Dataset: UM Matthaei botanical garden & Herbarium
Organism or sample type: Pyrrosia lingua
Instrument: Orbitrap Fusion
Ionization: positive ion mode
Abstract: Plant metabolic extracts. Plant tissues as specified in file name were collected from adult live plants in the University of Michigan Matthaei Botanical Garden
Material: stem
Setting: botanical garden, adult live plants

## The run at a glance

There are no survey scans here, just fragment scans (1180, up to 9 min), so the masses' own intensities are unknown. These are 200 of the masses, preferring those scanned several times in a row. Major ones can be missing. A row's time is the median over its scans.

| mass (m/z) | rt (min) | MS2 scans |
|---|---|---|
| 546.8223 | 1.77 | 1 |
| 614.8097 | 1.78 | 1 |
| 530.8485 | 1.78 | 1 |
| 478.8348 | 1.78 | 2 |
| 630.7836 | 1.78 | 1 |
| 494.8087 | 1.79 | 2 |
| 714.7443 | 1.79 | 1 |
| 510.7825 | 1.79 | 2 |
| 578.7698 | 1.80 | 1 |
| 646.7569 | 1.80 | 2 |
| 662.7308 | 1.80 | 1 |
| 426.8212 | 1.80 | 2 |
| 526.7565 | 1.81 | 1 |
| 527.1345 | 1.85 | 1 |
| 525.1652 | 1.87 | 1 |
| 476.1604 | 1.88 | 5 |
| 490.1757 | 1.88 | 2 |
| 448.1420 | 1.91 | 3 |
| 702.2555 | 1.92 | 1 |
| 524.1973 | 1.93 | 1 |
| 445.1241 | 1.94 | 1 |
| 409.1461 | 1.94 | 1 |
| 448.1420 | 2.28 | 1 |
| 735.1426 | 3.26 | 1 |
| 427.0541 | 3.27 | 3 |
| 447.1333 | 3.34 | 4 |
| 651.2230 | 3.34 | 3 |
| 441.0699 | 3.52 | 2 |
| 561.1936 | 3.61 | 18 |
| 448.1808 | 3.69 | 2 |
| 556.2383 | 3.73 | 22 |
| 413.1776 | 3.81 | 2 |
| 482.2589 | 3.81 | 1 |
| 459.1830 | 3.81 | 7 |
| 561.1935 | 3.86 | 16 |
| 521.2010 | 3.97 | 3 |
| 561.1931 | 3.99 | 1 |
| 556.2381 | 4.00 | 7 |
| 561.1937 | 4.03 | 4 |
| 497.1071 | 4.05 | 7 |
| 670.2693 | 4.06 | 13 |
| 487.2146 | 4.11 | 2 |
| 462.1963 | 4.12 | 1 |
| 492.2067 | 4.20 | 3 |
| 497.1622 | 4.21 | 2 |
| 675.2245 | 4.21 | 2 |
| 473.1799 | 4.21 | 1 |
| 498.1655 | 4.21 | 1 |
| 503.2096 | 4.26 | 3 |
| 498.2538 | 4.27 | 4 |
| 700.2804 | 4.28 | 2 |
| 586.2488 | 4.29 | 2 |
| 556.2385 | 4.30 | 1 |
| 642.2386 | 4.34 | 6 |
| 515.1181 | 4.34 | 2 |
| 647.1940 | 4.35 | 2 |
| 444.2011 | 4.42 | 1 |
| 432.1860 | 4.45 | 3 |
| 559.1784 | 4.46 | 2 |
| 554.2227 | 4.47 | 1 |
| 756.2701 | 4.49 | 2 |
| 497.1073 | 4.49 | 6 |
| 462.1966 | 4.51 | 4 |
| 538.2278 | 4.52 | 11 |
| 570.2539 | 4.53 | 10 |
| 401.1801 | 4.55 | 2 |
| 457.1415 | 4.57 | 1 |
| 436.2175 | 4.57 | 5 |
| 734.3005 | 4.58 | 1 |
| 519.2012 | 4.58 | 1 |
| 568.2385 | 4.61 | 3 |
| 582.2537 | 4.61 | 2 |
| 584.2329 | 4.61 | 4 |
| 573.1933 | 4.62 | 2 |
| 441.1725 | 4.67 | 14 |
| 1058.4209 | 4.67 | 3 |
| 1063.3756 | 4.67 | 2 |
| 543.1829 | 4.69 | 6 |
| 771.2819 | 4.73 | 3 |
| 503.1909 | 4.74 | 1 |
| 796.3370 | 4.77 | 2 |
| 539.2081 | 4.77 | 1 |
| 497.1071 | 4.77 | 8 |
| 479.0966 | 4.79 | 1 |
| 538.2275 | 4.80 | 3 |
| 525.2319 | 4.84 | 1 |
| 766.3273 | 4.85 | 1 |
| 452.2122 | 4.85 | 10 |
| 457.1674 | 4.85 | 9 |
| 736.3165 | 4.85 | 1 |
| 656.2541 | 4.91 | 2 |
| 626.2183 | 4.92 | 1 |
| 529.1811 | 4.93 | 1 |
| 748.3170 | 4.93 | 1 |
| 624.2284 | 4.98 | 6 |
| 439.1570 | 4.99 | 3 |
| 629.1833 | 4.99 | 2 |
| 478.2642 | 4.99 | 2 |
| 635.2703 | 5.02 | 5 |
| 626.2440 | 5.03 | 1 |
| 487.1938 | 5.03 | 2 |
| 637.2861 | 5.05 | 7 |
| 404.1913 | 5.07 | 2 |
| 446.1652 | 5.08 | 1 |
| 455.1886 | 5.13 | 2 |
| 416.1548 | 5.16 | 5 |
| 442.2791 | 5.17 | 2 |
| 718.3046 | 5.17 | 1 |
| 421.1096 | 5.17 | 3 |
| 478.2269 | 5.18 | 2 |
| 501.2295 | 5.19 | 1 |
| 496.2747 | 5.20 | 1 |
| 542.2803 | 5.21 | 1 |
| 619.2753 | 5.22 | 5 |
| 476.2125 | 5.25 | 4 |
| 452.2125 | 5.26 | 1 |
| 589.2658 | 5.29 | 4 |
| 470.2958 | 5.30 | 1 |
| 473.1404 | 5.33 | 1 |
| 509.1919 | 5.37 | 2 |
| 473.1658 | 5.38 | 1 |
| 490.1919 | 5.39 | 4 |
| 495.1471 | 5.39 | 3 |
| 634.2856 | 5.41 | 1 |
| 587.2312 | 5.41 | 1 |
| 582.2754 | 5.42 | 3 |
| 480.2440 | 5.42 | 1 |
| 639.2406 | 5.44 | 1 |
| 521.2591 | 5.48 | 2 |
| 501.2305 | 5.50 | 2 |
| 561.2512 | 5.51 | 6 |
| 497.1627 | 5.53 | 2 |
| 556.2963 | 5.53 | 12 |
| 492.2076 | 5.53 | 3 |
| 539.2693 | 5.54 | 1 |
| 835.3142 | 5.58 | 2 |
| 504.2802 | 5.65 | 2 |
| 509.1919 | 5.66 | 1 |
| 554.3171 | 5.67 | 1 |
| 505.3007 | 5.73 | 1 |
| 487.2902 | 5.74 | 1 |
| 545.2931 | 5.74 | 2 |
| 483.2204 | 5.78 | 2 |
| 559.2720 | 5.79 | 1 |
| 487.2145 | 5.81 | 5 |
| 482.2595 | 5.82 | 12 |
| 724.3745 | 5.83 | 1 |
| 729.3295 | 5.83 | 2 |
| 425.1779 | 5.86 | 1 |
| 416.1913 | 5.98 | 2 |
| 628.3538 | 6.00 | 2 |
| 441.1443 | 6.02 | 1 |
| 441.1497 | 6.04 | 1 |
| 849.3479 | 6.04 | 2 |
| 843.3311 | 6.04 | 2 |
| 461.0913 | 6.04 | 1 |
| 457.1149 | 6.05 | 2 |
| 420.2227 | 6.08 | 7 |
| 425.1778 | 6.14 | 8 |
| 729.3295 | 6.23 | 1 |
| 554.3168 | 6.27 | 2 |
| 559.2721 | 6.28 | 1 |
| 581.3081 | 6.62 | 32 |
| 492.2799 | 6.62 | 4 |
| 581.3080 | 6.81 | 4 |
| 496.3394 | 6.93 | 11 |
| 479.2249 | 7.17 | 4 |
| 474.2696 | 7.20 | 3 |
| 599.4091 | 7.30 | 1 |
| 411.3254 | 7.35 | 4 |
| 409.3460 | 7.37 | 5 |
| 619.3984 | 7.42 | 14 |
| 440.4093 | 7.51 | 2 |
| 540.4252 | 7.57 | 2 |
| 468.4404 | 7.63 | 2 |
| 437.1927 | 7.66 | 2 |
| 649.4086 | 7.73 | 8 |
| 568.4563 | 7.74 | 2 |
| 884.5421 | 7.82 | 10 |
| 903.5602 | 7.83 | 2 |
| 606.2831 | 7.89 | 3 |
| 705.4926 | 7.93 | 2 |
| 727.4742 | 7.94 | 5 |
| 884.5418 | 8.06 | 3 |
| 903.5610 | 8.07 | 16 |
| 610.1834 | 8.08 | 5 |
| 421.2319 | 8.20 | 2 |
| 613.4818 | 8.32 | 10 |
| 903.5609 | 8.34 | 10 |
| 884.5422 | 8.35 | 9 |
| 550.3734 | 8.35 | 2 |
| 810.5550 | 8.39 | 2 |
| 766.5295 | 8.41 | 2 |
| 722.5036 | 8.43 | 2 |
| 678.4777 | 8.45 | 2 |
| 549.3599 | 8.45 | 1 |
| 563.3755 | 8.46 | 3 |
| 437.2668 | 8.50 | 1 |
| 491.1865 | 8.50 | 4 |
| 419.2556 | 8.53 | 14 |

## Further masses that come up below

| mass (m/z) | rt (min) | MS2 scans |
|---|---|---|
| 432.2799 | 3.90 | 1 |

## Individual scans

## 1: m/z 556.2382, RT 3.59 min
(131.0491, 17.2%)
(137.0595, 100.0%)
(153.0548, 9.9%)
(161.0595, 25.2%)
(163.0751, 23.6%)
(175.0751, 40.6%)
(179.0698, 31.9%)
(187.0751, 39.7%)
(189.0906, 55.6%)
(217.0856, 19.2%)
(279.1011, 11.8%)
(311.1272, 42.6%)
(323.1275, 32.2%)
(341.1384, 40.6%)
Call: Level 3: C26H34O12 | [M+NH4]+ | COc1cc(C(O)C2COC(c3ccc(OC4OC(CO)C(O)C(O)C4O)c(OC)c3)C2CO)ccc1O or isomer. Class: Lignans, neolignans and related compounds / Lignan glycosides.
Annotated peaks:
- 279.1011 C18H15O3+
- 217.0856 C13H13O3+
- 189.0906 C12H13O2+
- 187.0751 C12H11O2+
- 175.0751 C11H11O2+
- 163.0751 C10H11O2+
- 153.0548 C8H9O3+
- 137.0595 C8H9O2+

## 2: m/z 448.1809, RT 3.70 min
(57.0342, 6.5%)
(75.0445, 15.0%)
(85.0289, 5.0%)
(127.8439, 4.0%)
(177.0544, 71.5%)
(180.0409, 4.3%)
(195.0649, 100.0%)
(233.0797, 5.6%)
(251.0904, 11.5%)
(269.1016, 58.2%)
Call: [M+NH4]+ of C19H26O11; a weak lead is COc1cc(C=CC(=O)OCC(CO)OC2OC(CO)C(O)C(O)C2O)ccc1O or something close to it.
Annotated peaks:
- 269.1016 C13H17O6+ (loss of C6H13NO5)
- 251.0904 C13H15O5+ (loss of C6H15NO6)
- 195.0649 C10H11O4+
- 177.0544 C10H9O3+
- 85.0289 C4H5O2+
- 75.0445 C3H7O2+
- 57.0342 C3H5O+

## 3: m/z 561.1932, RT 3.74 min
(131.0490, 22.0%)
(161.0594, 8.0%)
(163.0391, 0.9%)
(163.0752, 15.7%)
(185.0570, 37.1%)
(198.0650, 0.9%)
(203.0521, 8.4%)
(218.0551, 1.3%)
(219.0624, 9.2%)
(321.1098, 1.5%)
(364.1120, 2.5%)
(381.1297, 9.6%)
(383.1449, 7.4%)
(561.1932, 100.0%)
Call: [M+Na]+ of C26H34O12; a weak lead is COc1cc(C(O)C(CO)Oc2ccc(C=CCOC3OC(CO)C(O)C(O)C3O)cc2OC)ccc1O or something close to it.
Chance of each structure for C26H34O12 [M+Na]+:
- COc1cc(C(O)C(CO)Oc2ccc(C=CCOC3OC(CO)C(O)C(O)C3O)cc2OC)ccc1O (0.14)
- COc1cc(C(OC2OC(CO)C(O)C(O)C2O)C(CO)Oc2ccc(C=CCO)cc2OC)ccc1O (0.05)
- something else (0.81)
Annotated peaks:
- 561.1932 C26H34NaO12+ (precursor)
- 383.1449 C20H24NaO6+ (loss of C6H10O6)
- 381.1297 C20H22NaO6+ (loss of C6H12O6)
- 321.1098 C18H18NaO4+
- 219.0624 C10H12NaO4+
- 203.0521 C6H12NaO6+
- 185.0570 C10H10NaO2+
- 163.0752 C10H11O2+
- 161.0594 C10H9O2+
- 131.0490 C9H7O+

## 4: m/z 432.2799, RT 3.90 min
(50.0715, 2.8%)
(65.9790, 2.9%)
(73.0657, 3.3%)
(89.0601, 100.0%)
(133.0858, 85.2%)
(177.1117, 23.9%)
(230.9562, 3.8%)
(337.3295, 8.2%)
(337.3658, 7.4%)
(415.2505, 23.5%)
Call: [M+NH4]+ of C18H38O10, probably Nonaethylene glycol, OCCOCCOCCOCCOCCOCCOCCOCCOCCO. Likely class: Organooxygen compounds.
Chance of each structure for C18H38O10 [M+NH4]+:
- Nonaethylene glycol, OCCOCCOCCOCCOCCOCCOCCOCCOCCO (0.87)
- something else (0.13)
Annotated peaks:
- 177.1117 C8H17O4+ (*CCOCCOCCOCCO)
- 133.0858 C6H13O3+ (*CCOCCOCCO)
- 89.0601 C4H9O2+ (*CCOCCO)

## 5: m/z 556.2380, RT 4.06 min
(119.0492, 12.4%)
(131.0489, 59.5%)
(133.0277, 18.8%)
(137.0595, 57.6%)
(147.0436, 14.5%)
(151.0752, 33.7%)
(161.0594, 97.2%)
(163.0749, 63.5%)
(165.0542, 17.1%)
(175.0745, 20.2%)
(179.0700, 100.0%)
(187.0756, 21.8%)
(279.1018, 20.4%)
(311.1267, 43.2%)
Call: [M+NH4]+ of C26H34O12; a weak lead is COc1cc(C(OC2OC(CO)C(O)C(O)C2O)C(CO)Oc2ccc(C=CCO)cc2OC)ccc1O or something close to it.
Annotated peaks:
- 279.1018 C18H15O3+
- 187.0756 C12H11O2+
- 179.0700 C10H11O3+
- 165.0542 C9H9O3+
- 163.0749 C10H11O2+
- 161.0594 C10H9O2+
- 151.0752 C9H11O2+
- 147.0436 C9H7O2+
- 137.0595 C8H9O2+
- 133.0277 C8H5O2+
- 131.0489 C9H7O+
- 119.0492 C8H7O+

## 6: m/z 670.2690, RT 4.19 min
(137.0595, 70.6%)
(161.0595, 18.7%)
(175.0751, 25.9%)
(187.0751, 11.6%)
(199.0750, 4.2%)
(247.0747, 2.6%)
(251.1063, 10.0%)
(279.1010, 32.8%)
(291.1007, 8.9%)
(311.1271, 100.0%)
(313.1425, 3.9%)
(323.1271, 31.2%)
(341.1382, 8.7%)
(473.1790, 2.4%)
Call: [M+NH4]+ of C31H40O15; a weak lead is COc1cc(C2Oc3c(OC)cc(C=CCOC4OC(CO)C(O)C(O)C4OC4OCC(O)(CO)C4O)cc3C2CO)ccc1O or something close to it. Likely class: 2-arylbenzofuran flavonoids.
Annotated peaks:
- 341.1382 C20H21O5+
- 323.1271 C20H19O4+
- 311.1271 C19H19O4+
- 291.1007 C19H15O3+
- 279.1010 C18H15O3+
- 251.1063 C17H15O2+
- 199.0750 C13H11O2+
- 187.0751 C12H11O2+
- 175.0751 C11H11O2+
- 161.0595 C10H9O2+
- 137.0595 C8H9O2+

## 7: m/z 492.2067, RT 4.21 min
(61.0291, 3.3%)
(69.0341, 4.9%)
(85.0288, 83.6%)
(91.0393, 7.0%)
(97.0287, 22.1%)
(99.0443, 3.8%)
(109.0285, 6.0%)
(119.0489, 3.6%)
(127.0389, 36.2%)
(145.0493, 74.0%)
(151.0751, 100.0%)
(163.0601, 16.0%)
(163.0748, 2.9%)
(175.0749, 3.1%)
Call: Likely C=CCc1ccc(OC2OC(COC3OC(CO)C(O)C(O)C3O)C(O)C(O)C2O)c(O)c1 or a close isomer (C21H30O12, [M+NH4]+). Likely class: Organooxygen compounds.
Annotated peaks:
- 163.0601 C6H11O5+
- 151.0751 C9H11O2+
- 145.0493 C6H9O4+
- 127.0389 C6H7O3+
- 109.0285 C6H5O2+
- 97.0287 C5H5O2+
- 91.0393 C3H7O3+
- 85.0288 C4H5O2+
- 69.0341 C4H5O+

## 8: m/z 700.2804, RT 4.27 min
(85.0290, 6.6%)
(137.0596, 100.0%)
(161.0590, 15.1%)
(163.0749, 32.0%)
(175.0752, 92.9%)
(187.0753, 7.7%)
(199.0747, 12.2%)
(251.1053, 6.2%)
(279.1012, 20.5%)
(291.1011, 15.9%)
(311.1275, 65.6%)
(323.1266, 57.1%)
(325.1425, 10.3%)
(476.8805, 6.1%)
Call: [M+NH4]+ of C32H42O16; a weak lead is COc1cc(C2Oc3c(OC)cc(C=CCOC4OC(CO)C(O)C(O)C4O)cc3C2CO)ccc1OC1OC(CO)C(O)C(O)C1O or something close to it. Likely class: 2-arylbenzofuran flavonoids.
Annotated peaks:
- 325.1425 C20H21O4+
- 323.1266 C20H19O4+
- 311.1275 C19H19O4+
- 291.1011 C19H15O3+
- 279.1012 C18H15O3+
- 199.0747 C13H11O2+
- 187.0753 C12H11O2+
- 175.0752 C11H11O2+
- 163.0749 C10H11O2+
- 161.0590 C10H9O2+
- 137.0596 C8H9O2+
- 85.0290 C4H5O2+

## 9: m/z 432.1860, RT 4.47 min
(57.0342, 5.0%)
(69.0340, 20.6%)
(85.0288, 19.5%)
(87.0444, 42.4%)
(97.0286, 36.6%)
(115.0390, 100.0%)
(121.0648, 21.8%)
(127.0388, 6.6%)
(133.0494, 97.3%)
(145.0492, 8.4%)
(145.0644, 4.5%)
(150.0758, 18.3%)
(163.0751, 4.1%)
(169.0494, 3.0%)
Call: [M+NH4]+ of C19H26O10; a weak lead is C=Cc1ccc(OC2OC(COC3OCC(O)(CO)C3O)C(O)C(O)C2O)cc1 or something close to it.
Annotated peaks:
- 163.0751 C10H11O2+
- 150.0758 C5H12NO4+
- 145.0644 C10H9O+
- 145.0492 C6H9O4+
- 133.0494 C5H9O4+
- 127.0388 C6H7O3+
- 121.0648 C8H9O+
- 115.0390 C5H7O3+
- 97.0286 C5H5O2+
- 87.0444 C4H7O2+
- 85.0288 C4H5O2+
- 69.0340 C4H5O+
- 57.0342 C3H5O+

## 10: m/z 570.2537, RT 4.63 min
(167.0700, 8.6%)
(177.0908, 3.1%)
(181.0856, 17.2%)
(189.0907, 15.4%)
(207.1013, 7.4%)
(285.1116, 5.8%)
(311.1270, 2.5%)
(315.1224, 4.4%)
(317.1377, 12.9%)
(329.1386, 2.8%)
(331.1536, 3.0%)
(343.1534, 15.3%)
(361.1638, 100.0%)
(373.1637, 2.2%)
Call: [M+NH4]+ of C27H36O12; a weak lead is COc1cc(C2Oc3c(OC)cc(CCCO)cc3C2COC2OC(CO)C(O)C(O)C2O)cc(OC)c1O or something close to it. Likely class: 2-arylbenzofuran flavonoids.
Annotated peaks:
- 361.1638 C20H25O6+
- 343.1534 C20H23O5+
- 317.1377 C18H21O5+
- 315.1224 C18H19O5+
- 285.1116 C17H17O4+
- 207.1013 C12H15O3+
- 189.0907 C12H13O2+
- 181.0856 C10H13O3+
- 167.0700 C9H11O3+

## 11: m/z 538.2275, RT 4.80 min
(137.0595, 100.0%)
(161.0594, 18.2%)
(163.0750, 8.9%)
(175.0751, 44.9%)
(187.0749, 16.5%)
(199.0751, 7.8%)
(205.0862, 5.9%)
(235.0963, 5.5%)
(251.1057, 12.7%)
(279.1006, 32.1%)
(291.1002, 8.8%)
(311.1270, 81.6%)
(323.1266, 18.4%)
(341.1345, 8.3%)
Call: [M+NH4]+ of C26H32O11; a weak lead is COc1cc(C2Oc3c(OC)cc(C=CCO)cc3C2COC2OC(CO)C(O)C(O)C2O)ccc1O or something close to it. Likely class: 2-arylbenzofuran flavonoids.
Annotated peaks:
- 311.1270 C19H19O4+
- 279.1006 C18H15O3+
- 251.1057 C17H15O2+
- 235.0963 C13H15O4+
- 205.0862 C12H13O3+
- 199.0751 C13H11O2+
- 187.0749 C12H11O2+
- 175.0751 C11H11O2+
- 163.0750 C10H11O2+
- 161.0594 C10H9O2+
- 137.0595 C8H9O2+

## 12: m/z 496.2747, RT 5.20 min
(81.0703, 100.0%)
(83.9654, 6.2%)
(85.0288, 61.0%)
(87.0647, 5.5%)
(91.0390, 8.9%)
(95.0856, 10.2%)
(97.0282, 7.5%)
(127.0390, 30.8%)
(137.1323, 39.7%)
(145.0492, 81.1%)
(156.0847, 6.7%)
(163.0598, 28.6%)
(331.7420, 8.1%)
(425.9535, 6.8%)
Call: [M+NH4]+ of C22H38O11; a weak lead is Jasminoside N, CC(C)=CCCC(C)=CCOC1OC(COC2OC(CO)C(O)C(O)C2O)C(O)C(O)C1O or something close to it. Likely class: Prenol lipids.
Chance of each structure for C22H38O11 [M+NH4]+:
- Jasminoside N, CC(C)=CCCC(C)=CCOC1OC(COC2OC(CO)C(O)C(O)C2O)C(O)C(O)C1O (0.12)
- C=CC(C)(CCC=C(C)C)OC1OC(CO)C(OC2OC(CO)C(O)C(O)C2O)C(O)C1O (0.09)
- CC(C)=CCCC(C)=CCOC1OC(CO)C(OC2OC(CO)C(O)C(O)C2O)C(O)C1O (0.06)
- C=CC(C)(CCC=C(C)C)OC1OC(COC2OC(CO)C(O)C(O)C2O)C(O)C(O)C1O (in silico) (0.03)
- something else (0.70)
Annotated peaks:
- 163.0598 C6H11O5+
- 145.0492 C6H9O4+
- 137.1323 C10H17+
- 127.0390 C6H7O3+
- 97.0282 C5H5O2+
- 95.0856 C7H11+
- 91.0390 C3H7O3+
- 85.0288 C4H5O2+
- 81.0703 C6H9+

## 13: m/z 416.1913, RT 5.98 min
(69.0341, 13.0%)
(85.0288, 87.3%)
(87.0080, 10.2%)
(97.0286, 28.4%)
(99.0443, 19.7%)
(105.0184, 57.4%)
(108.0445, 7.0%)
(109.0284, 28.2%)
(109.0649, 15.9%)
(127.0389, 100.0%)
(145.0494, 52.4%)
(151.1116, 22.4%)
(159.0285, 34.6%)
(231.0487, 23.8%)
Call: [M+NH4]+ of C19H26O9; a weak lead is Cc1ccc(C(C)C)cc1OC1OC(COC(=O)CC(=O)O)C(O)C(O)C1O or something close to it.
Chance of each structure for C19H26O9 [M+NH4]+:
- Cc1ccc(C(C)C)cc1OC1OC(COC(=O)CC(=O)O)C(O)C(O)C1O (0.26)
- Cc1ccc(C(C)C)c(OC2OC(COC(=O)CC(=O)O)C(O)C(O)C2O)c1 (in silico) (0.03)
- something else (0.71)
Annotated peaks:
- 159.0285 C6H7O5+
- 151.1116 C10H15O+
- 145.0494 C6H9O4+
- 127.0389 C6H7O3+
- 109.0649 C7H9O+
- 109.0284 C6H5O2+
- 105.0184 C3H5O4+
- 99.0443 C5H7O2+
- 97.0286 C5H5O2+
- 87.0080 C3H3O3+
- 85.0288 C4H5O2+
- 69.0341 C4H5O+

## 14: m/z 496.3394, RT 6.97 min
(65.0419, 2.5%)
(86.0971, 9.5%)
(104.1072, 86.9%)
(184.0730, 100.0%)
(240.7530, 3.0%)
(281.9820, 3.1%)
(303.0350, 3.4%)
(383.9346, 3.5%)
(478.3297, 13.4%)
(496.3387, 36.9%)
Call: Level 3: LPC 16:0 | C24H50NO7P | [M+H]+.
Annotated peaks:
- 496.3387 C24H51NO7P+ (precursor)
- 478.3297 C24H49NO6P+ (loss of H2O)
- 184.0730 C5H15NO4P+
- 104.1072 C5H14NO+
- 86.0971 C5H12N+

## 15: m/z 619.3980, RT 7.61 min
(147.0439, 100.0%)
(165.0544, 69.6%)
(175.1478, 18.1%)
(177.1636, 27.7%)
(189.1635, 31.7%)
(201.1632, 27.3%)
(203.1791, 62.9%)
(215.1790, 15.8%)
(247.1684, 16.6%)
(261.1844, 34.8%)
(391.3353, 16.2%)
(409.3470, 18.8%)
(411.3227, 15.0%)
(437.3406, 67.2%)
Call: [M+H]+ of C39H54O6; a weak lead is 3-O-cis-Coumaroylmaslinic acid, CC1(C)CCC2(C(=O)O)CCC3(C)C(=CCC4C5(C)CC(O)C(OC(=O)C=Cc6ccc(O)cc6)C(C)(C)C5CCC43C)C2C1 or something close to it. Likely class: Prenol lipids.
Chance of each structure for C39H54O6 [M+H]+:
- 3-O-cis-Coumaroylmaslinic acid, CC1(C)CCC2(C(=O)O)CCC3(C)C(=CCC4C5(C)CC(O)C(OC(=O)C=Cc6ccc(O)cc6)C(C)(C)C5CCC43C)C2C1 (0.17)
- CC1CCC2(C(=O)O)CCC3(C)C(=CCC4C5(C)CC(O)C(OC(=O)C=Cc6ccc(O)cc6)C(C)(C)C5CCC43C)C2C1C (0.09)
- something else (0.74)
Annotated peaks:
- 437.3406 C30H45O2+ (loss of C9H10O4)
- 409.3470 C29H45O+
- 391.3353 C29H43+
- 261.1844 C17H25O2+
- 247.1684 C16H23O2+
- 215.1790 C16H23+
- 203.1791 C15H23+
- 201.1632 C15H21+
- 189.1635 C14H21+
- 177.1636 C13H21+
- 175.1478 C13H19+
- 165.0544 C9H9O3+
- 147.0439 C9H7O2+

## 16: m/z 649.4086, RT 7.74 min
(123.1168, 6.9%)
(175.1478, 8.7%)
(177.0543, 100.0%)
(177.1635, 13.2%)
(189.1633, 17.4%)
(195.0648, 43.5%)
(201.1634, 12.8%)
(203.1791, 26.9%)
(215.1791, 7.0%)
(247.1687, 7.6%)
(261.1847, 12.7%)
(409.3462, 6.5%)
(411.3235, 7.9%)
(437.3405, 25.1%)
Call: [M+H]+ of C40H56O7; a weak lead is Eucalyptolic acid, COc1cc(C=CC(=O)OC2C(O)CC3(C)C(CCC4(C)C3CC=C3C5CC(C)(C)CCC5(C(=O)O)CCC34C)C2(C)C)ccc1O or something close to it. Likely class: Prenol lipids.
Annotated peaks:
- 437.3405 C30H45O2+
- 409.3462 C29H45O+
- 261.1847 C17H25O2+
- 247.1687 C16H23O2+
- 215.1791 C16H23+
- 203.1791 C15H23+
- 201.1634 C15H21+
- 195.0648 C10H11O4+
- 189.1633 C14H21+
- 177.1635 C13H21+
- 177.0543 C10H9O3+
- 175.1478 C13H19+
- 123.1168 C9H15+

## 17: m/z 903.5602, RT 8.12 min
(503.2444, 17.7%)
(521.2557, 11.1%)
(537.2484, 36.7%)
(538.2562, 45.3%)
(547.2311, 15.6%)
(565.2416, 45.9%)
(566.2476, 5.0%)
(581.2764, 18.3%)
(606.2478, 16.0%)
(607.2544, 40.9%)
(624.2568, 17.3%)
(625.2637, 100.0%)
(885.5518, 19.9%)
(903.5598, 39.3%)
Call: [M+H]+ of C55H74N4O7; a weak lead is C=Cc1c(C)c2cc3nc(c4c5nc(cc6[nH]c(cc1[nH]2)c(C)c6CC)C(C)=C5C(=O)OC4(O)C(=O)OC)C(CCC(=O)OCC=C(C)CCCC(C)CCCC(C)CCCC(C)C)C3C or something close to it. Likely class: Tetrapyrroles and derivatives.
Annotated peaks:
- 903.5598 C55H75N4O7+ (precursor)
- 885.5518 C55H73N4O6+ (loss of H2O)
- 625.2637 C35H37N4O7+
- 624.2568 C35H36N4O7+•
- 607.2544 C35H35N4O6+
- 606.2478 C37H36NO7+
- 581.2764 C34H37N4O5+
- 547.2311 C30H33N3O7+•
- 538.2562 C29H36N3O7+
- 537.2484 C32H33N4O4+

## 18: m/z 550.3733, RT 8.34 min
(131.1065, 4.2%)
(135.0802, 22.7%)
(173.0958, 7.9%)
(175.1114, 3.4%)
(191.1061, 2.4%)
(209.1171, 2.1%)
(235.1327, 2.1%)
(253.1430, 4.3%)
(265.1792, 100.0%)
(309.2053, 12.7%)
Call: Tentatively CCCCOCCOCC(O)COc1ccc(C(C)(C)c2ccc(OCC(O)COCCCC)cc2)cc1 (C31H48O7, [M+NH4]+). Likely class: Benzene and substituted derivatives.
Chance of each structure for C31H48O7 [M+NH4]+:
- CCCCOCCOCC(O)COc1ccc(C(C)(C)c2ccc(OCC(O)COCCCC)cc2)cc1 (0.65)
- CC(C)COCCOCC(O)COc1ccc(C(C)(C)c2ccc(OCC(O)COCC(C)C)cc2)cc1 (in silico) (0.03)
- something else (0.32)
Annotated peaks:
- 309.2053 C18H29O4+
- 265.1792 C16H25O3+
- 253.1430 C14H21O4+
- 173.0958 C12H13O+
- 135.0802 C9H11O+
- 131.1065 C7H15O2+

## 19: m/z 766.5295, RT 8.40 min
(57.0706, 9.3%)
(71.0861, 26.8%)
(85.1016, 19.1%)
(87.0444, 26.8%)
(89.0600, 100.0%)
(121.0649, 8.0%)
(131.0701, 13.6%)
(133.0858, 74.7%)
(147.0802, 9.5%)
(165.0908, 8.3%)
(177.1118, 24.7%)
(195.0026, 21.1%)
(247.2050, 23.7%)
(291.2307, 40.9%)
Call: [M+NH4]+ of C39H72O13; a weak lead is CCCCCCCCCc1ccc(OCCOCCOCCOCCOCCOCCOCCOCCOCCOCCOCCOCCO)cc1 or something close to it.
Chance of each structure for C39H72O13 [M+NH4]+:
- CCCCCCCCCc1ccc(OCCOCCOCCOCCOCCOCCOCCOCCOCCOCCOCCOCCO)cc1 (0.33)
- CCCCCCC(C)(C)c1ccc(OCCOCCOCCOCCOCCOCCOCCOCCOCCOCCOCCOCCO)cc1 (0.04)
- something else (0.63)
Annotated peaks:
- 291.2307 C19H31O2+
- 247.2050 C17H27O+
- 177.1118 C8H17O4+
- 165.0908 C10H13O2+
- 147.0802 C10H11O+
- 133.0858 C6H13O3+
- 131.0701 C6H11O3+
- 121.0649 C8H9O+
- 89.0600 C4H9O2+
- 87.0444 C4H7O2+
- 85.1016 C6H13+
- 71.0861 C5H11+
- 57.0706 C4H9+

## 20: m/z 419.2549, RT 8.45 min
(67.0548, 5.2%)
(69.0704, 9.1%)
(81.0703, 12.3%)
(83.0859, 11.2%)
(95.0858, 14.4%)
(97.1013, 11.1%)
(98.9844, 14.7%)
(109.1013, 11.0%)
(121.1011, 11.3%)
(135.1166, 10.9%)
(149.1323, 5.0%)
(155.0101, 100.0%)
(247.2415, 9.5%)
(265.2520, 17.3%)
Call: [M+H]+ of C21H39O6P; a weak lead is CPA(18:1(9Z)/0:0), CCCCCCCCC=CCCCCCCCC(=O)OCC1COP(=O)(O)O1 or something close to it. Likely class: Glycerophospholipids.
Annotated peaks:
- 265.2520 C18H33O+ (loss of C3H7O5P)
- 247.2415 C18H31+ (loss of C3H9O6P)
- 155.0101 C3H8O5P+
- 149.1323 C11H17+
- 135.1166 C10H15+
- 121.1011 C9H13+
- 109.1013 C8H13+
- 98.9844 H4O4P+
- 97.1013 C7H13+
- 95.0858 C7H11+
- 83.0859 C6H11+
- 81.0703 C6H9+
- 69.0704 C5H9+
- 67.0548 C5H7+

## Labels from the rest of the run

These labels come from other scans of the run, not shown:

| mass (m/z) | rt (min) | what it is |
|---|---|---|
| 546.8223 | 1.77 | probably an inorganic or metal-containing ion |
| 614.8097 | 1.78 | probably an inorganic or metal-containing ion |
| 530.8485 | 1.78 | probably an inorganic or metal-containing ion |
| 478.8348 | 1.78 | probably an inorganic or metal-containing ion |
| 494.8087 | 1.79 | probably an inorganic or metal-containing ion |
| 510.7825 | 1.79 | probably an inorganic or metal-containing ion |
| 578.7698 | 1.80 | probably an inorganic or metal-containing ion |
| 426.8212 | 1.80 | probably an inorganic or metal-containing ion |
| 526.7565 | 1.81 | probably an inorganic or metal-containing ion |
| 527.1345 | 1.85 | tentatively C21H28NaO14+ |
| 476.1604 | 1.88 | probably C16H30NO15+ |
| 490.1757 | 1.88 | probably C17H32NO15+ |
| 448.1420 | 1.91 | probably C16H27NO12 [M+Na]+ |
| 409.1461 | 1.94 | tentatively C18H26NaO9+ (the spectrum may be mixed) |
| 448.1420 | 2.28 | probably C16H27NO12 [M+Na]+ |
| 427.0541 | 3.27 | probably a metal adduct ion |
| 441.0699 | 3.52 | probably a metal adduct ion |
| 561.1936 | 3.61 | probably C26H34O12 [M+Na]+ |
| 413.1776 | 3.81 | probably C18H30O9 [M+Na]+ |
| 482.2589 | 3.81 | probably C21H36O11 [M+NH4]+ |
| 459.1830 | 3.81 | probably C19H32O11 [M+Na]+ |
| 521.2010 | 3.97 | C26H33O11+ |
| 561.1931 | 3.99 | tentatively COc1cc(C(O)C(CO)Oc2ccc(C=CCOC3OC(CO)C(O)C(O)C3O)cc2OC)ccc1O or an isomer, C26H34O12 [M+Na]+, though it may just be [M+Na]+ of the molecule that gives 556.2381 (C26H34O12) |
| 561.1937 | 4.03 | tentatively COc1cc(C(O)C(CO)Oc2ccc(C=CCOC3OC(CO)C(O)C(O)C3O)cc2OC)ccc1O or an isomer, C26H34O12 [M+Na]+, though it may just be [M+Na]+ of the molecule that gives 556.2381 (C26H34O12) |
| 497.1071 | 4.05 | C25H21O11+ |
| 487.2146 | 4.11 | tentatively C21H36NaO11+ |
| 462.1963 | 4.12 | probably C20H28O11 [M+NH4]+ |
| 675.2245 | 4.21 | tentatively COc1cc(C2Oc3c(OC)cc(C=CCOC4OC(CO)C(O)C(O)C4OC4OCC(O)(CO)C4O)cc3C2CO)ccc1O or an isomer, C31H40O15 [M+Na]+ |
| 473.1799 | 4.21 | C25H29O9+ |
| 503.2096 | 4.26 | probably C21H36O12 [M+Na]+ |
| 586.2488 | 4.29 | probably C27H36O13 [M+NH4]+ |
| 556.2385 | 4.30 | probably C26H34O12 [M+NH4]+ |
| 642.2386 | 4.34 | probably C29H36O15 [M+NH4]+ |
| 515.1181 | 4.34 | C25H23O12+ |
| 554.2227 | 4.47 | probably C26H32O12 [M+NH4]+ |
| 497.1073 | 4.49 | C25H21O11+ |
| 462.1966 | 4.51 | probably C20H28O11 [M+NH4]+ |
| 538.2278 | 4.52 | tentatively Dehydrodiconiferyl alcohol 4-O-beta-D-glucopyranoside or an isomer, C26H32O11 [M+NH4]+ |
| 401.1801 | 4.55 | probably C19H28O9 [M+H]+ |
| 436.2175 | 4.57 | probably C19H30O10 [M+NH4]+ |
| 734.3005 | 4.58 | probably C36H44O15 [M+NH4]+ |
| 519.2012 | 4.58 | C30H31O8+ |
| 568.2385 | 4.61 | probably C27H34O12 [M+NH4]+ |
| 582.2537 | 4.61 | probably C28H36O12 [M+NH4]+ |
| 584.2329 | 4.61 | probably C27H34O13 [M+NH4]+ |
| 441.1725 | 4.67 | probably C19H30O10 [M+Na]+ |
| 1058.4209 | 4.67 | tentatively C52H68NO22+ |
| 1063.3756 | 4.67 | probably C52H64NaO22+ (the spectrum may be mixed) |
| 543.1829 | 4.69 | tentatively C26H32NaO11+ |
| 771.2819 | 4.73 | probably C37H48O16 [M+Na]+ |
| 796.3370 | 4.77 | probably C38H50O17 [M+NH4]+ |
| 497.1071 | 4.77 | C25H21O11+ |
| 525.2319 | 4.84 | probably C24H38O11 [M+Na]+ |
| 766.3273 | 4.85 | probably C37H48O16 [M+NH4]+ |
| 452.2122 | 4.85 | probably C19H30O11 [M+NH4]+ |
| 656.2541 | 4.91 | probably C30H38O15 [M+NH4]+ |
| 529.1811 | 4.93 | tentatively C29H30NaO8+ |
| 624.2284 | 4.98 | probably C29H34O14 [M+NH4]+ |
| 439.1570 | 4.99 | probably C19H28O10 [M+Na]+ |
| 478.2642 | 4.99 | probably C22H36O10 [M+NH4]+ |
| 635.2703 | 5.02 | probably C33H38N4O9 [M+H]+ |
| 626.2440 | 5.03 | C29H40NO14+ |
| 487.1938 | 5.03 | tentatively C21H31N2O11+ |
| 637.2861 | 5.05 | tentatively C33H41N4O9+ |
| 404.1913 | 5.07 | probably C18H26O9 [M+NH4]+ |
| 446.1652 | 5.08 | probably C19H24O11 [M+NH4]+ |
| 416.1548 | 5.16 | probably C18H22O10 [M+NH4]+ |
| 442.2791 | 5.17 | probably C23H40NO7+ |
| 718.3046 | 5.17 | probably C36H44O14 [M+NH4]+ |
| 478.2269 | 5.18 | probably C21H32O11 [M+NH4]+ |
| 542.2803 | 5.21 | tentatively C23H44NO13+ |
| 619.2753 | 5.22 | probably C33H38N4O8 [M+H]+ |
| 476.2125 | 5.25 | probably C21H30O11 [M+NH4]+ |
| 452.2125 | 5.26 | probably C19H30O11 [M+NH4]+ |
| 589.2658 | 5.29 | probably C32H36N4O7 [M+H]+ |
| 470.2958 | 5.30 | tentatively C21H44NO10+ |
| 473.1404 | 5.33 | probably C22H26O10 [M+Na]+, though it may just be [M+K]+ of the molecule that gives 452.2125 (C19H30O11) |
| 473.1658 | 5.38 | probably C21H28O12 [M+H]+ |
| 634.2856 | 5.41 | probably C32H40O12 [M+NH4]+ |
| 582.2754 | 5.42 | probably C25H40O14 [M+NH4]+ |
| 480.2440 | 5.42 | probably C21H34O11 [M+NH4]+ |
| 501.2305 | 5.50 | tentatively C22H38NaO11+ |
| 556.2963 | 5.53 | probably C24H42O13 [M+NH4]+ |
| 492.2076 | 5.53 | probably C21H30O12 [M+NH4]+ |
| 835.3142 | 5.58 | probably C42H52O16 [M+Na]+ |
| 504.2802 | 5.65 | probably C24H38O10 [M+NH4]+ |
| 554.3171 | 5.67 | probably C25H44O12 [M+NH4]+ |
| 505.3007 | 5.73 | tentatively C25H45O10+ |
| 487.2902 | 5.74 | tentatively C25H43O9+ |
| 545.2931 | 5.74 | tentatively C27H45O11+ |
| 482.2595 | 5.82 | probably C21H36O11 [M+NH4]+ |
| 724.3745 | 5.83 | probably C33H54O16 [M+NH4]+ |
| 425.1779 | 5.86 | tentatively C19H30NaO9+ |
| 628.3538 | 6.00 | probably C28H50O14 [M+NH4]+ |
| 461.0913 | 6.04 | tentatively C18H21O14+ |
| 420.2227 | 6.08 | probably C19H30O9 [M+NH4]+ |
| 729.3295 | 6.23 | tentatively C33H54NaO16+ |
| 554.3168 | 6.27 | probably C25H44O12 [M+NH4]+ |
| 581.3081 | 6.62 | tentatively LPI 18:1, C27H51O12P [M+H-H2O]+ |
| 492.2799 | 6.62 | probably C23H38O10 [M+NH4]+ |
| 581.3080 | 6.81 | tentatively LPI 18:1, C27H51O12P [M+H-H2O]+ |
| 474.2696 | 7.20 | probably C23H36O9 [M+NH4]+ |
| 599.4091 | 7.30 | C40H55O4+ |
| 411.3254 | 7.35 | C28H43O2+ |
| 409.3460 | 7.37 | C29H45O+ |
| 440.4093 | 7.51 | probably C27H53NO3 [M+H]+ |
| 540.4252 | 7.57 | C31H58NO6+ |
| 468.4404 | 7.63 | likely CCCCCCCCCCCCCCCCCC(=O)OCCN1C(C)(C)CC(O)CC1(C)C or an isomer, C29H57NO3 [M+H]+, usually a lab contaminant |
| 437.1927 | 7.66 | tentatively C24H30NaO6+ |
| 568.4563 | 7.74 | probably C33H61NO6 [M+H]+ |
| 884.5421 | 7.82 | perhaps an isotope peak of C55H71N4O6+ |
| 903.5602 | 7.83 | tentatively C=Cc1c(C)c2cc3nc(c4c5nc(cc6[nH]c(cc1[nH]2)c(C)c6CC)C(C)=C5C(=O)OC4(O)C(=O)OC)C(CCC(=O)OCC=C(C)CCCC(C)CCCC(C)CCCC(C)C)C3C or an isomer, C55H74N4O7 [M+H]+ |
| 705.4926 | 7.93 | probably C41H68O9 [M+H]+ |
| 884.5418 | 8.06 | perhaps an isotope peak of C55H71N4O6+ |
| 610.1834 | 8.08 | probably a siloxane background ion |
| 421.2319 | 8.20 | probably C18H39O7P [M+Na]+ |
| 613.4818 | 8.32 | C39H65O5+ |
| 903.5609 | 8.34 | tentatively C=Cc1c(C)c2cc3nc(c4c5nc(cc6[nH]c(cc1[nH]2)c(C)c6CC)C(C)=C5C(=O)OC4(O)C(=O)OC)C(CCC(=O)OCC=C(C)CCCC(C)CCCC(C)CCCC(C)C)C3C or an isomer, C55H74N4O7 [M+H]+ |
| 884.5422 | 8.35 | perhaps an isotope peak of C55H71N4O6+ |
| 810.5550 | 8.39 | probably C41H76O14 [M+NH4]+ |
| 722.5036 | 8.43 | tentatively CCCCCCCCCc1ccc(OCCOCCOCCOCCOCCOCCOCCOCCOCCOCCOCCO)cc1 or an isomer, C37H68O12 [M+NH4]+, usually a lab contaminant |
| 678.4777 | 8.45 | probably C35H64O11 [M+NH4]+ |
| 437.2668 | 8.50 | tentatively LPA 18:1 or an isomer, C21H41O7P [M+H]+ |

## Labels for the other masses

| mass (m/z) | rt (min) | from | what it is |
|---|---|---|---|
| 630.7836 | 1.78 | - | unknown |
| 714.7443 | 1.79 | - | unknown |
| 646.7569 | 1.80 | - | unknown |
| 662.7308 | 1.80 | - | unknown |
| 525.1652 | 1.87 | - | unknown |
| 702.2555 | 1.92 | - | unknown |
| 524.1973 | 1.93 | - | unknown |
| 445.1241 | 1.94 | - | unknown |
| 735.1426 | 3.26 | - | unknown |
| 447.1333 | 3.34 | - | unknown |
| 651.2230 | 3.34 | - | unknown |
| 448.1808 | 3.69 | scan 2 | tentatively COc1cc(C=CC(=O)OCC(CO)OC2OC(CO)C(O)C(O)C2O)ccc1O or an isomer, C19H26O11 [M+NH4]+ |
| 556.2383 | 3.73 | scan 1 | tentatively COc1cc(C(O)C2COC(c3ccc(OC4OC(CO)C(O)C(O)C4O)c(OC)c3)C2CO)ccc1O or an isomer, C26H34O12 [M+NH4]+ |
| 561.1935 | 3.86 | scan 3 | tentatively COc1cc(C(O)C(CO)Oc2ccc(C=CCOC3OC(CO)C(O)C(O)C3O)cc2OC)ccc1O or an isomer, C26H34O12 [M+Na]+ |
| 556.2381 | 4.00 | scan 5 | tentatively COc1cc(C(OC2OC(CO)C(O)C(O)C2O)C(CO)Oc2ccc(C=CCO)cc2OC)ccc1O or an isomer, C26H34O12 [M+NH4]+ |
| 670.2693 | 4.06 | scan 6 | tentatively COc1cc(C2Oc3c(OC)cc(C=CCOC4OC(CO)C(O)C(O)C4OC4OCC(O)(CO)C4O)cc3C2CO)ccc1O or an isomer, C31H40O15 [M+NH4]+ |
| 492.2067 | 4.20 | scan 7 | likely C=CCc1ccc(OC2OC(COC3OC(CO)C(O)C(O)C3O)C(O)C(O)C2O)c(O)c1 or an isomer, C21H30O12 [M+NH4]+ |
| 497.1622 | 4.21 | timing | probably [M+Na]+ of the molecule that gives 492.2067 (C21H30O12) |
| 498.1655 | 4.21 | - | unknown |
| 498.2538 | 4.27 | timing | probably [M+NH4]+ of the molecule that gives 503.2096 (C21H36O12) |
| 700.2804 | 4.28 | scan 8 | tentatively COc1cc(C2Oc3c(OC)cc(C=CCOC4OC(CO)C(O)C(O)C4O)cc3C2CO)ccc1OC1OC(CO)C(O)C(O)C1O or an isomer, C32H42O16 [M+NH4]+ |
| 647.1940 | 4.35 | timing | probably [M+Na]+ of the molecule that gives 642.2386 (C29H36O15) |
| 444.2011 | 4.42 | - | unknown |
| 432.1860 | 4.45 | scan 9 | tentatively C=Cc1ccc(OC2OC(COC3OCC(O)(CO)C3O)C(O)C(O)C2O)cc1 or an isomer, C19H26O10 [M+NH4]+ |
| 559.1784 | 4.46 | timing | probably [M+Na]+ of the molecule that gives 554.2227 (C26H32O12) |
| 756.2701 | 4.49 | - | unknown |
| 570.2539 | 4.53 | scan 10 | tentatively COc1cc(C2Oc3c(OC)cc(CCCO)cc3C2COC2OC(CO)C(O)C(O)C2O)cc(OC)c1O or an isomer, C27H36O12 [M+NH4]+ |
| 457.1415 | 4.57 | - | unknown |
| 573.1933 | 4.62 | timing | probably [M+Na]+ of the molecule that gives 568.2385 (C27H34O12) |
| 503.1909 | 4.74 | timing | probably [M+H-H2O]+ of the molecule that gives 538.2275 (C26H32O11) |
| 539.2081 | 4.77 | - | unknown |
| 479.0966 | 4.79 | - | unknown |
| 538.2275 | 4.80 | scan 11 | tentatively COc1cc(C2Oc3c(OC)cc(C=CCO)cc3C2COC2OC(CO)C(O)C(O)C2O)ccc1O or an isomer, C26H32O11 [M+NH4]+ |
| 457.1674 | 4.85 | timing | probably [M+Na]+ of the molecule that gives 452.2122 (C19H30O11) |
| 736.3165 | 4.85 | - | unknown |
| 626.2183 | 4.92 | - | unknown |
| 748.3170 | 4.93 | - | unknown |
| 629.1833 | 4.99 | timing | probably [M+Na]+ of the molecule that gives 624.2284 (C29H34O14) |
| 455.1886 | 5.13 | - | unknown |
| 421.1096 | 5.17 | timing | probably [M+Na]+ of the molecule that gives 416.1548 (C18H22O10) |
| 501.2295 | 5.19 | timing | probably [M+Na]+ of the molecule that gives 496.2747 (tentatively Jasminoside N or an isomer) |
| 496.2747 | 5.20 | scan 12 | tentatively Jasminoside N or an isomer, C22H38O11 [M+NH4]+ |
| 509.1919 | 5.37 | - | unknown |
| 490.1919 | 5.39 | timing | probably [M+NH4]+ of the molecule that gives 473.1658 (C21H28O12) |
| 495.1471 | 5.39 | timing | probably [M+Na]+ of the molecule that gives 473.1658 (C21H28O12) |
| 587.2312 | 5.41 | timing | probably [M+Na]+ of the molecule that gives 582.2754 (C25H40O14) |
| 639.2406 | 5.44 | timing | probably [M+Na]+ of the molecule that gives 634.2856 (C32H40O12) |
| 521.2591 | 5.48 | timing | probably [M+H-H2O]+ of the molecule that gives 556.2963 (C24H42O13) |
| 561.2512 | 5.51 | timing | probably [M+Na]+ of the molecule that gives 556.2963 (C24H42O13) |
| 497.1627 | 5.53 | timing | probably [M+Na]+ of the molecule that gives 492.2076 (C21H30O12) |
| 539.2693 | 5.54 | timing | probably [M+H]+ of the molecule that gives 556.2963 (C24H42O13) |
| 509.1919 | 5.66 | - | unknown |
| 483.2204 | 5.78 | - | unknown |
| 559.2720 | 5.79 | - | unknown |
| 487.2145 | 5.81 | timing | probably [M+Na]+ of the molecule that gives 482.2595 (C21H36O11) |
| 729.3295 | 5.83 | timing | probably [M+Na]+ of the molecule that gives 724.3745 (C33H54O16) |
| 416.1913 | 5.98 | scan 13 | tentatively Cc1ccc(C(C)C)cc1OC1OC(COC(=O)CC(=O)O)C(O)C(O)C1O or an isomer, C19H26O9 [M+NH4]+ |
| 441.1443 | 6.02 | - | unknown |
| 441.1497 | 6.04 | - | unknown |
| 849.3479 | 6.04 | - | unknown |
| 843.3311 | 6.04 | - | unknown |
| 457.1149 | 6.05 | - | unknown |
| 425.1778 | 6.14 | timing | probably [M+Na]+ of the molecule that gives 420.2227 (C19H30O9) |
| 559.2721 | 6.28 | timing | probably [M+Na]+ of the molecule that gives 554.3168 (C25H44O12) |
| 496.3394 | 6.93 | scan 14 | LPC 16:0, C24H50NO7P [M+H]+ |
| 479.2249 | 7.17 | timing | probably [M+Na]+ of the molecule that gives 474.2696 (C23H36O9) |
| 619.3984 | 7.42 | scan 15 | tentatively 3-O-cis-Coumaroylmaslinic acid or an isomer, C39H54O6 [M+H]+ |
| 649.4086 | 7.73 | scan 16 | tentatively Eucalyptolic acid or an isomer, C40H56O7 [M+H]+ |
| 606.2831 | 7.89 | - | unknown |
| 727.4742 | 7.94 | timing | probably [M+Na]+ of the molecule that gives 705.4926 (C41H68O9) |
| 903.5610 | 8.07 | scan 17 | tentatively C=Cc1c(C)c2cc3nc(c4c5nc(cc6[nH]c(cc1[nH]2)c(C)c6CC)C(C)=C5C(=O)OC4(O)C(=O)OC)C(CCC(=O)OCC=C(C)CCCC(C)CCCC(C)CCCC(C)C)C3C or an isomer, C55H74N4O7 [M+H]+ |
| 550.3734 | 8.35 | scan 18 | tentatively CCCCOCCOCC(O)COc1ccc(C(C)(C)c2ccc(OCC(O)COCCCC)cc2)cc1, C31H48O7 [M+NH4]+, usually a lab contaminant |
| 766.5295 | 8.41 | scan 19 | tentatively CCCCCCCCCc1ccc(OCCOCCOCCOCCOCCOCCOCCOCCOCCOCCOCCOCCO)cc1 or an isomer, C39H72O13 [M+NH4]+, usually a lab contaminant |
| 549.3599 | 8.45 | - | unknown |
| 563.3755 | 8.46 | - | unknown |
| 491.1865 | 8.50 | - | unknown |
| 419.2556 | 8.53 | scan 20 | tentatively CPA(18:1(9Z)/0:0) or an isomer, C21H39O6P [M+H]+ |
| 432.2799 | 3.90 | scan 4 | likely Nonaethylene glycol, C18H38O10 [M+NH4]+, usually a lab contaminant |

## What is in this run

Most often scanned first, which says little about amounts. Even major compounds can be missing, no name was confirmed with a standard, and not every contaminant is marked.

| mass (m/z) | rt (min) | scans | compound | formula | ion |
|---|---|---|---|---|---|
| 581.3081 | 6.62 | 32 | tentatively LPI 18:1 | C27H51O12P | [M+H-H2O]+ |
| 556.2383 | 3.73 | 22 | tentatively COc1cc(C(O)C2COC(c3ccc(OC4OC(CO)C(O)C(O)C4O)c(OC)c3)C2CO)ccc1O or an isomer | C26H34O12 | [M+NH4]+ |
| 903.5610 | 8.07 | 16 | tentatively C=Cc1c(C)c2cc3nc(c4c5nc(cc6[nH]c(cc1[nH]2)c(C)c6CC)C(C)=C5C(=O)OC4(O)C(=O)OC)C(CCC(=O)OCC=C(C)CCCC(C)CCCC(C)CCCC(C)C)C3C or an isomer | C55H74N4O7 | [M+H]+ |
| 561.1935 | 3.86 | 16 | tentatively COc1cc(C(O)C(CO)Oc2ccc(C=CCOC3OC(CO)C(O)C(O)C3O)cc2OC)ccc1O or an isomer | C26H34O12 | [M+Na]+ |
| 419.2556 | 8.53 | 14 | tentatively CPA(18:1(9Z)/0:0) or an isomer | C21H39O6P | [M+H]+ |
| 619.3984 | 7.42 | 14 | tentatively 3-O-cis-Coumaroylmaslinic acid or an isomer | C39H54O6 | [M+H]+ |
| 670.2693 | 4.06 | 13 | tentatively COc1cc(C2Oc3c(OC)cc(C=CCOC4OC(CO)C(O)C(O)C4OC4OCC(O)(CO)C4O)cc3C2CO)ccc1O or an isomer | C31H40O15 | [M+NH4]+ |
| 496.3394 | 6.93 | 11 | LPC 16:0 | C24H50NO7P | [M+H]+ |
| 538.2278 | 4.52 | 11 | tentatively Dehydrodiconiferyl alcohol 4-O-beta-D-glucopyranoside or an isomer | C26H32O11 | [M+NH4]+ |
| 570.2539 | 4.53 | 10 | tentatively COc1cc(C2Oc3c(OC)cc(CCCO)cc3C2COC2OC(CO)C(O)C(O)C2O)cc(OC)c1O or an isomer | C27H36O12 | [M+NH4]+ |
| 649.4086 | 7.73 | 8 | tentatively Eucalyptolic acid or an isomer | C40H56O7 | [M+H]+ |
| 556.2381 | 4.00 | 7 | tentatively COc1cc(C(OC2OC(CO)C(O)C(O)C2O)C(CO)Oc2ccc(C=CCO)cc2OC)ccc1O or an isomer | C26H34O12 | [M+NH4]+ |
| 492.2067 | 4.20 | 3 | likely C=CCc1ccc(OC2OC(COC3OC(CO)C(O)C(O)C3O)C(O)C(O)C2O)c(O)c1 or an isomer | C21H30O12 | [M+NH4]+ |
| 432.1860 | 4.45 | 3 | tentatively C=Cc1ccc(OC2OC(COC3OCC(O)(CO)C3O)C(O)C(O)C2O)cc1 or an isomer | C19H26O10 | [M+NH4]+ |
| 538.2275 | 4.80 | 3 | tentatively COc1cc(C2Oc3c(OC)cc(C=CCO)cc3C2COC2OC(CO)C(O)C(O)C2O)ccc1O or an isomer | C26H32O11 | [M+NH4]+ |
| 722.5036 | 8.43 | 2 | tentatively CCCCCCCCCc1ccc(OCCOCCOCCOCCOCCOCCOCCOCCOCCOCCOCCO)cc1 or an isomer, usually a lab contaminant | C37H68O12 | [M+NH4]+ |
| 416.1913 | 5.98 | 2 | tentatively Cc1ccc(C(C)C)cc1OC1OC(COC(=O)CC(=O)O)C(O)C(O)C1O or an isomer | C19H26O9 | [M+NH4]+ |
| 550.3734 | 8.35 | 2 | tentatively CCCCOCCOCC(O)COc1ccc(C(C)(C)c2ccc(OCC(O)COCCCC)cc2)cc1, usually a lab contaminant | C31H48O7 | [M+NH4]+ |
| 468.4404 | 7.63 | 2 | likely CCCCCCCCCCCCCCCCCC(=O)OCCN1C(C)(C)CC(O)CC1(C)C or an isomer, usually a lab contaminant | C29H57NO3 | [M+H]+ |
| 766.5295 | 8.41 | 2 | tentatively CCCCCCCCCc1ccc(OCCOCCOCCOCCOCCOCCOCCOCCOCCOCCOCCOCCO)cc1 or an isomer, usually a lab contaminant | C39H72O13 | [M+NH4]+ |
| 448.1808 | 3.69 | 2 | tentatively COc1cc(C=CC(=O)OCC(CO)OC2OC(CO)C(O)C(O)C2O)ccc1O or an isomer | C19H26O11 | [M+NH4]+ |
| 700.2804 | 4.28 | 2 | tentatively COc1cc(C2Oc3c(OC)cc(C=CCOC4OC(CO)C(O)C(O)C4O)cc3C2CO)ccc1OC1OC(CO)C(O)C(O)C1O or an isomer | C32H42O16 | [M+NH4]+ |
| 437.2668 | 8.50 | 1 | tentatively LPA 18:1 or an isomer | C21H41O7P | [M+H]+ |
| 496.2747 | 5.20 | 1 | tentatively Jasminoside N or an isomer | C22H38O11 | [M+NH4]+ |
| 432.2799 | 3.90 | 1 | likely Nonaethylene glycol, usually a lab contaminant | C18H38O10 | [M+NH4]+ |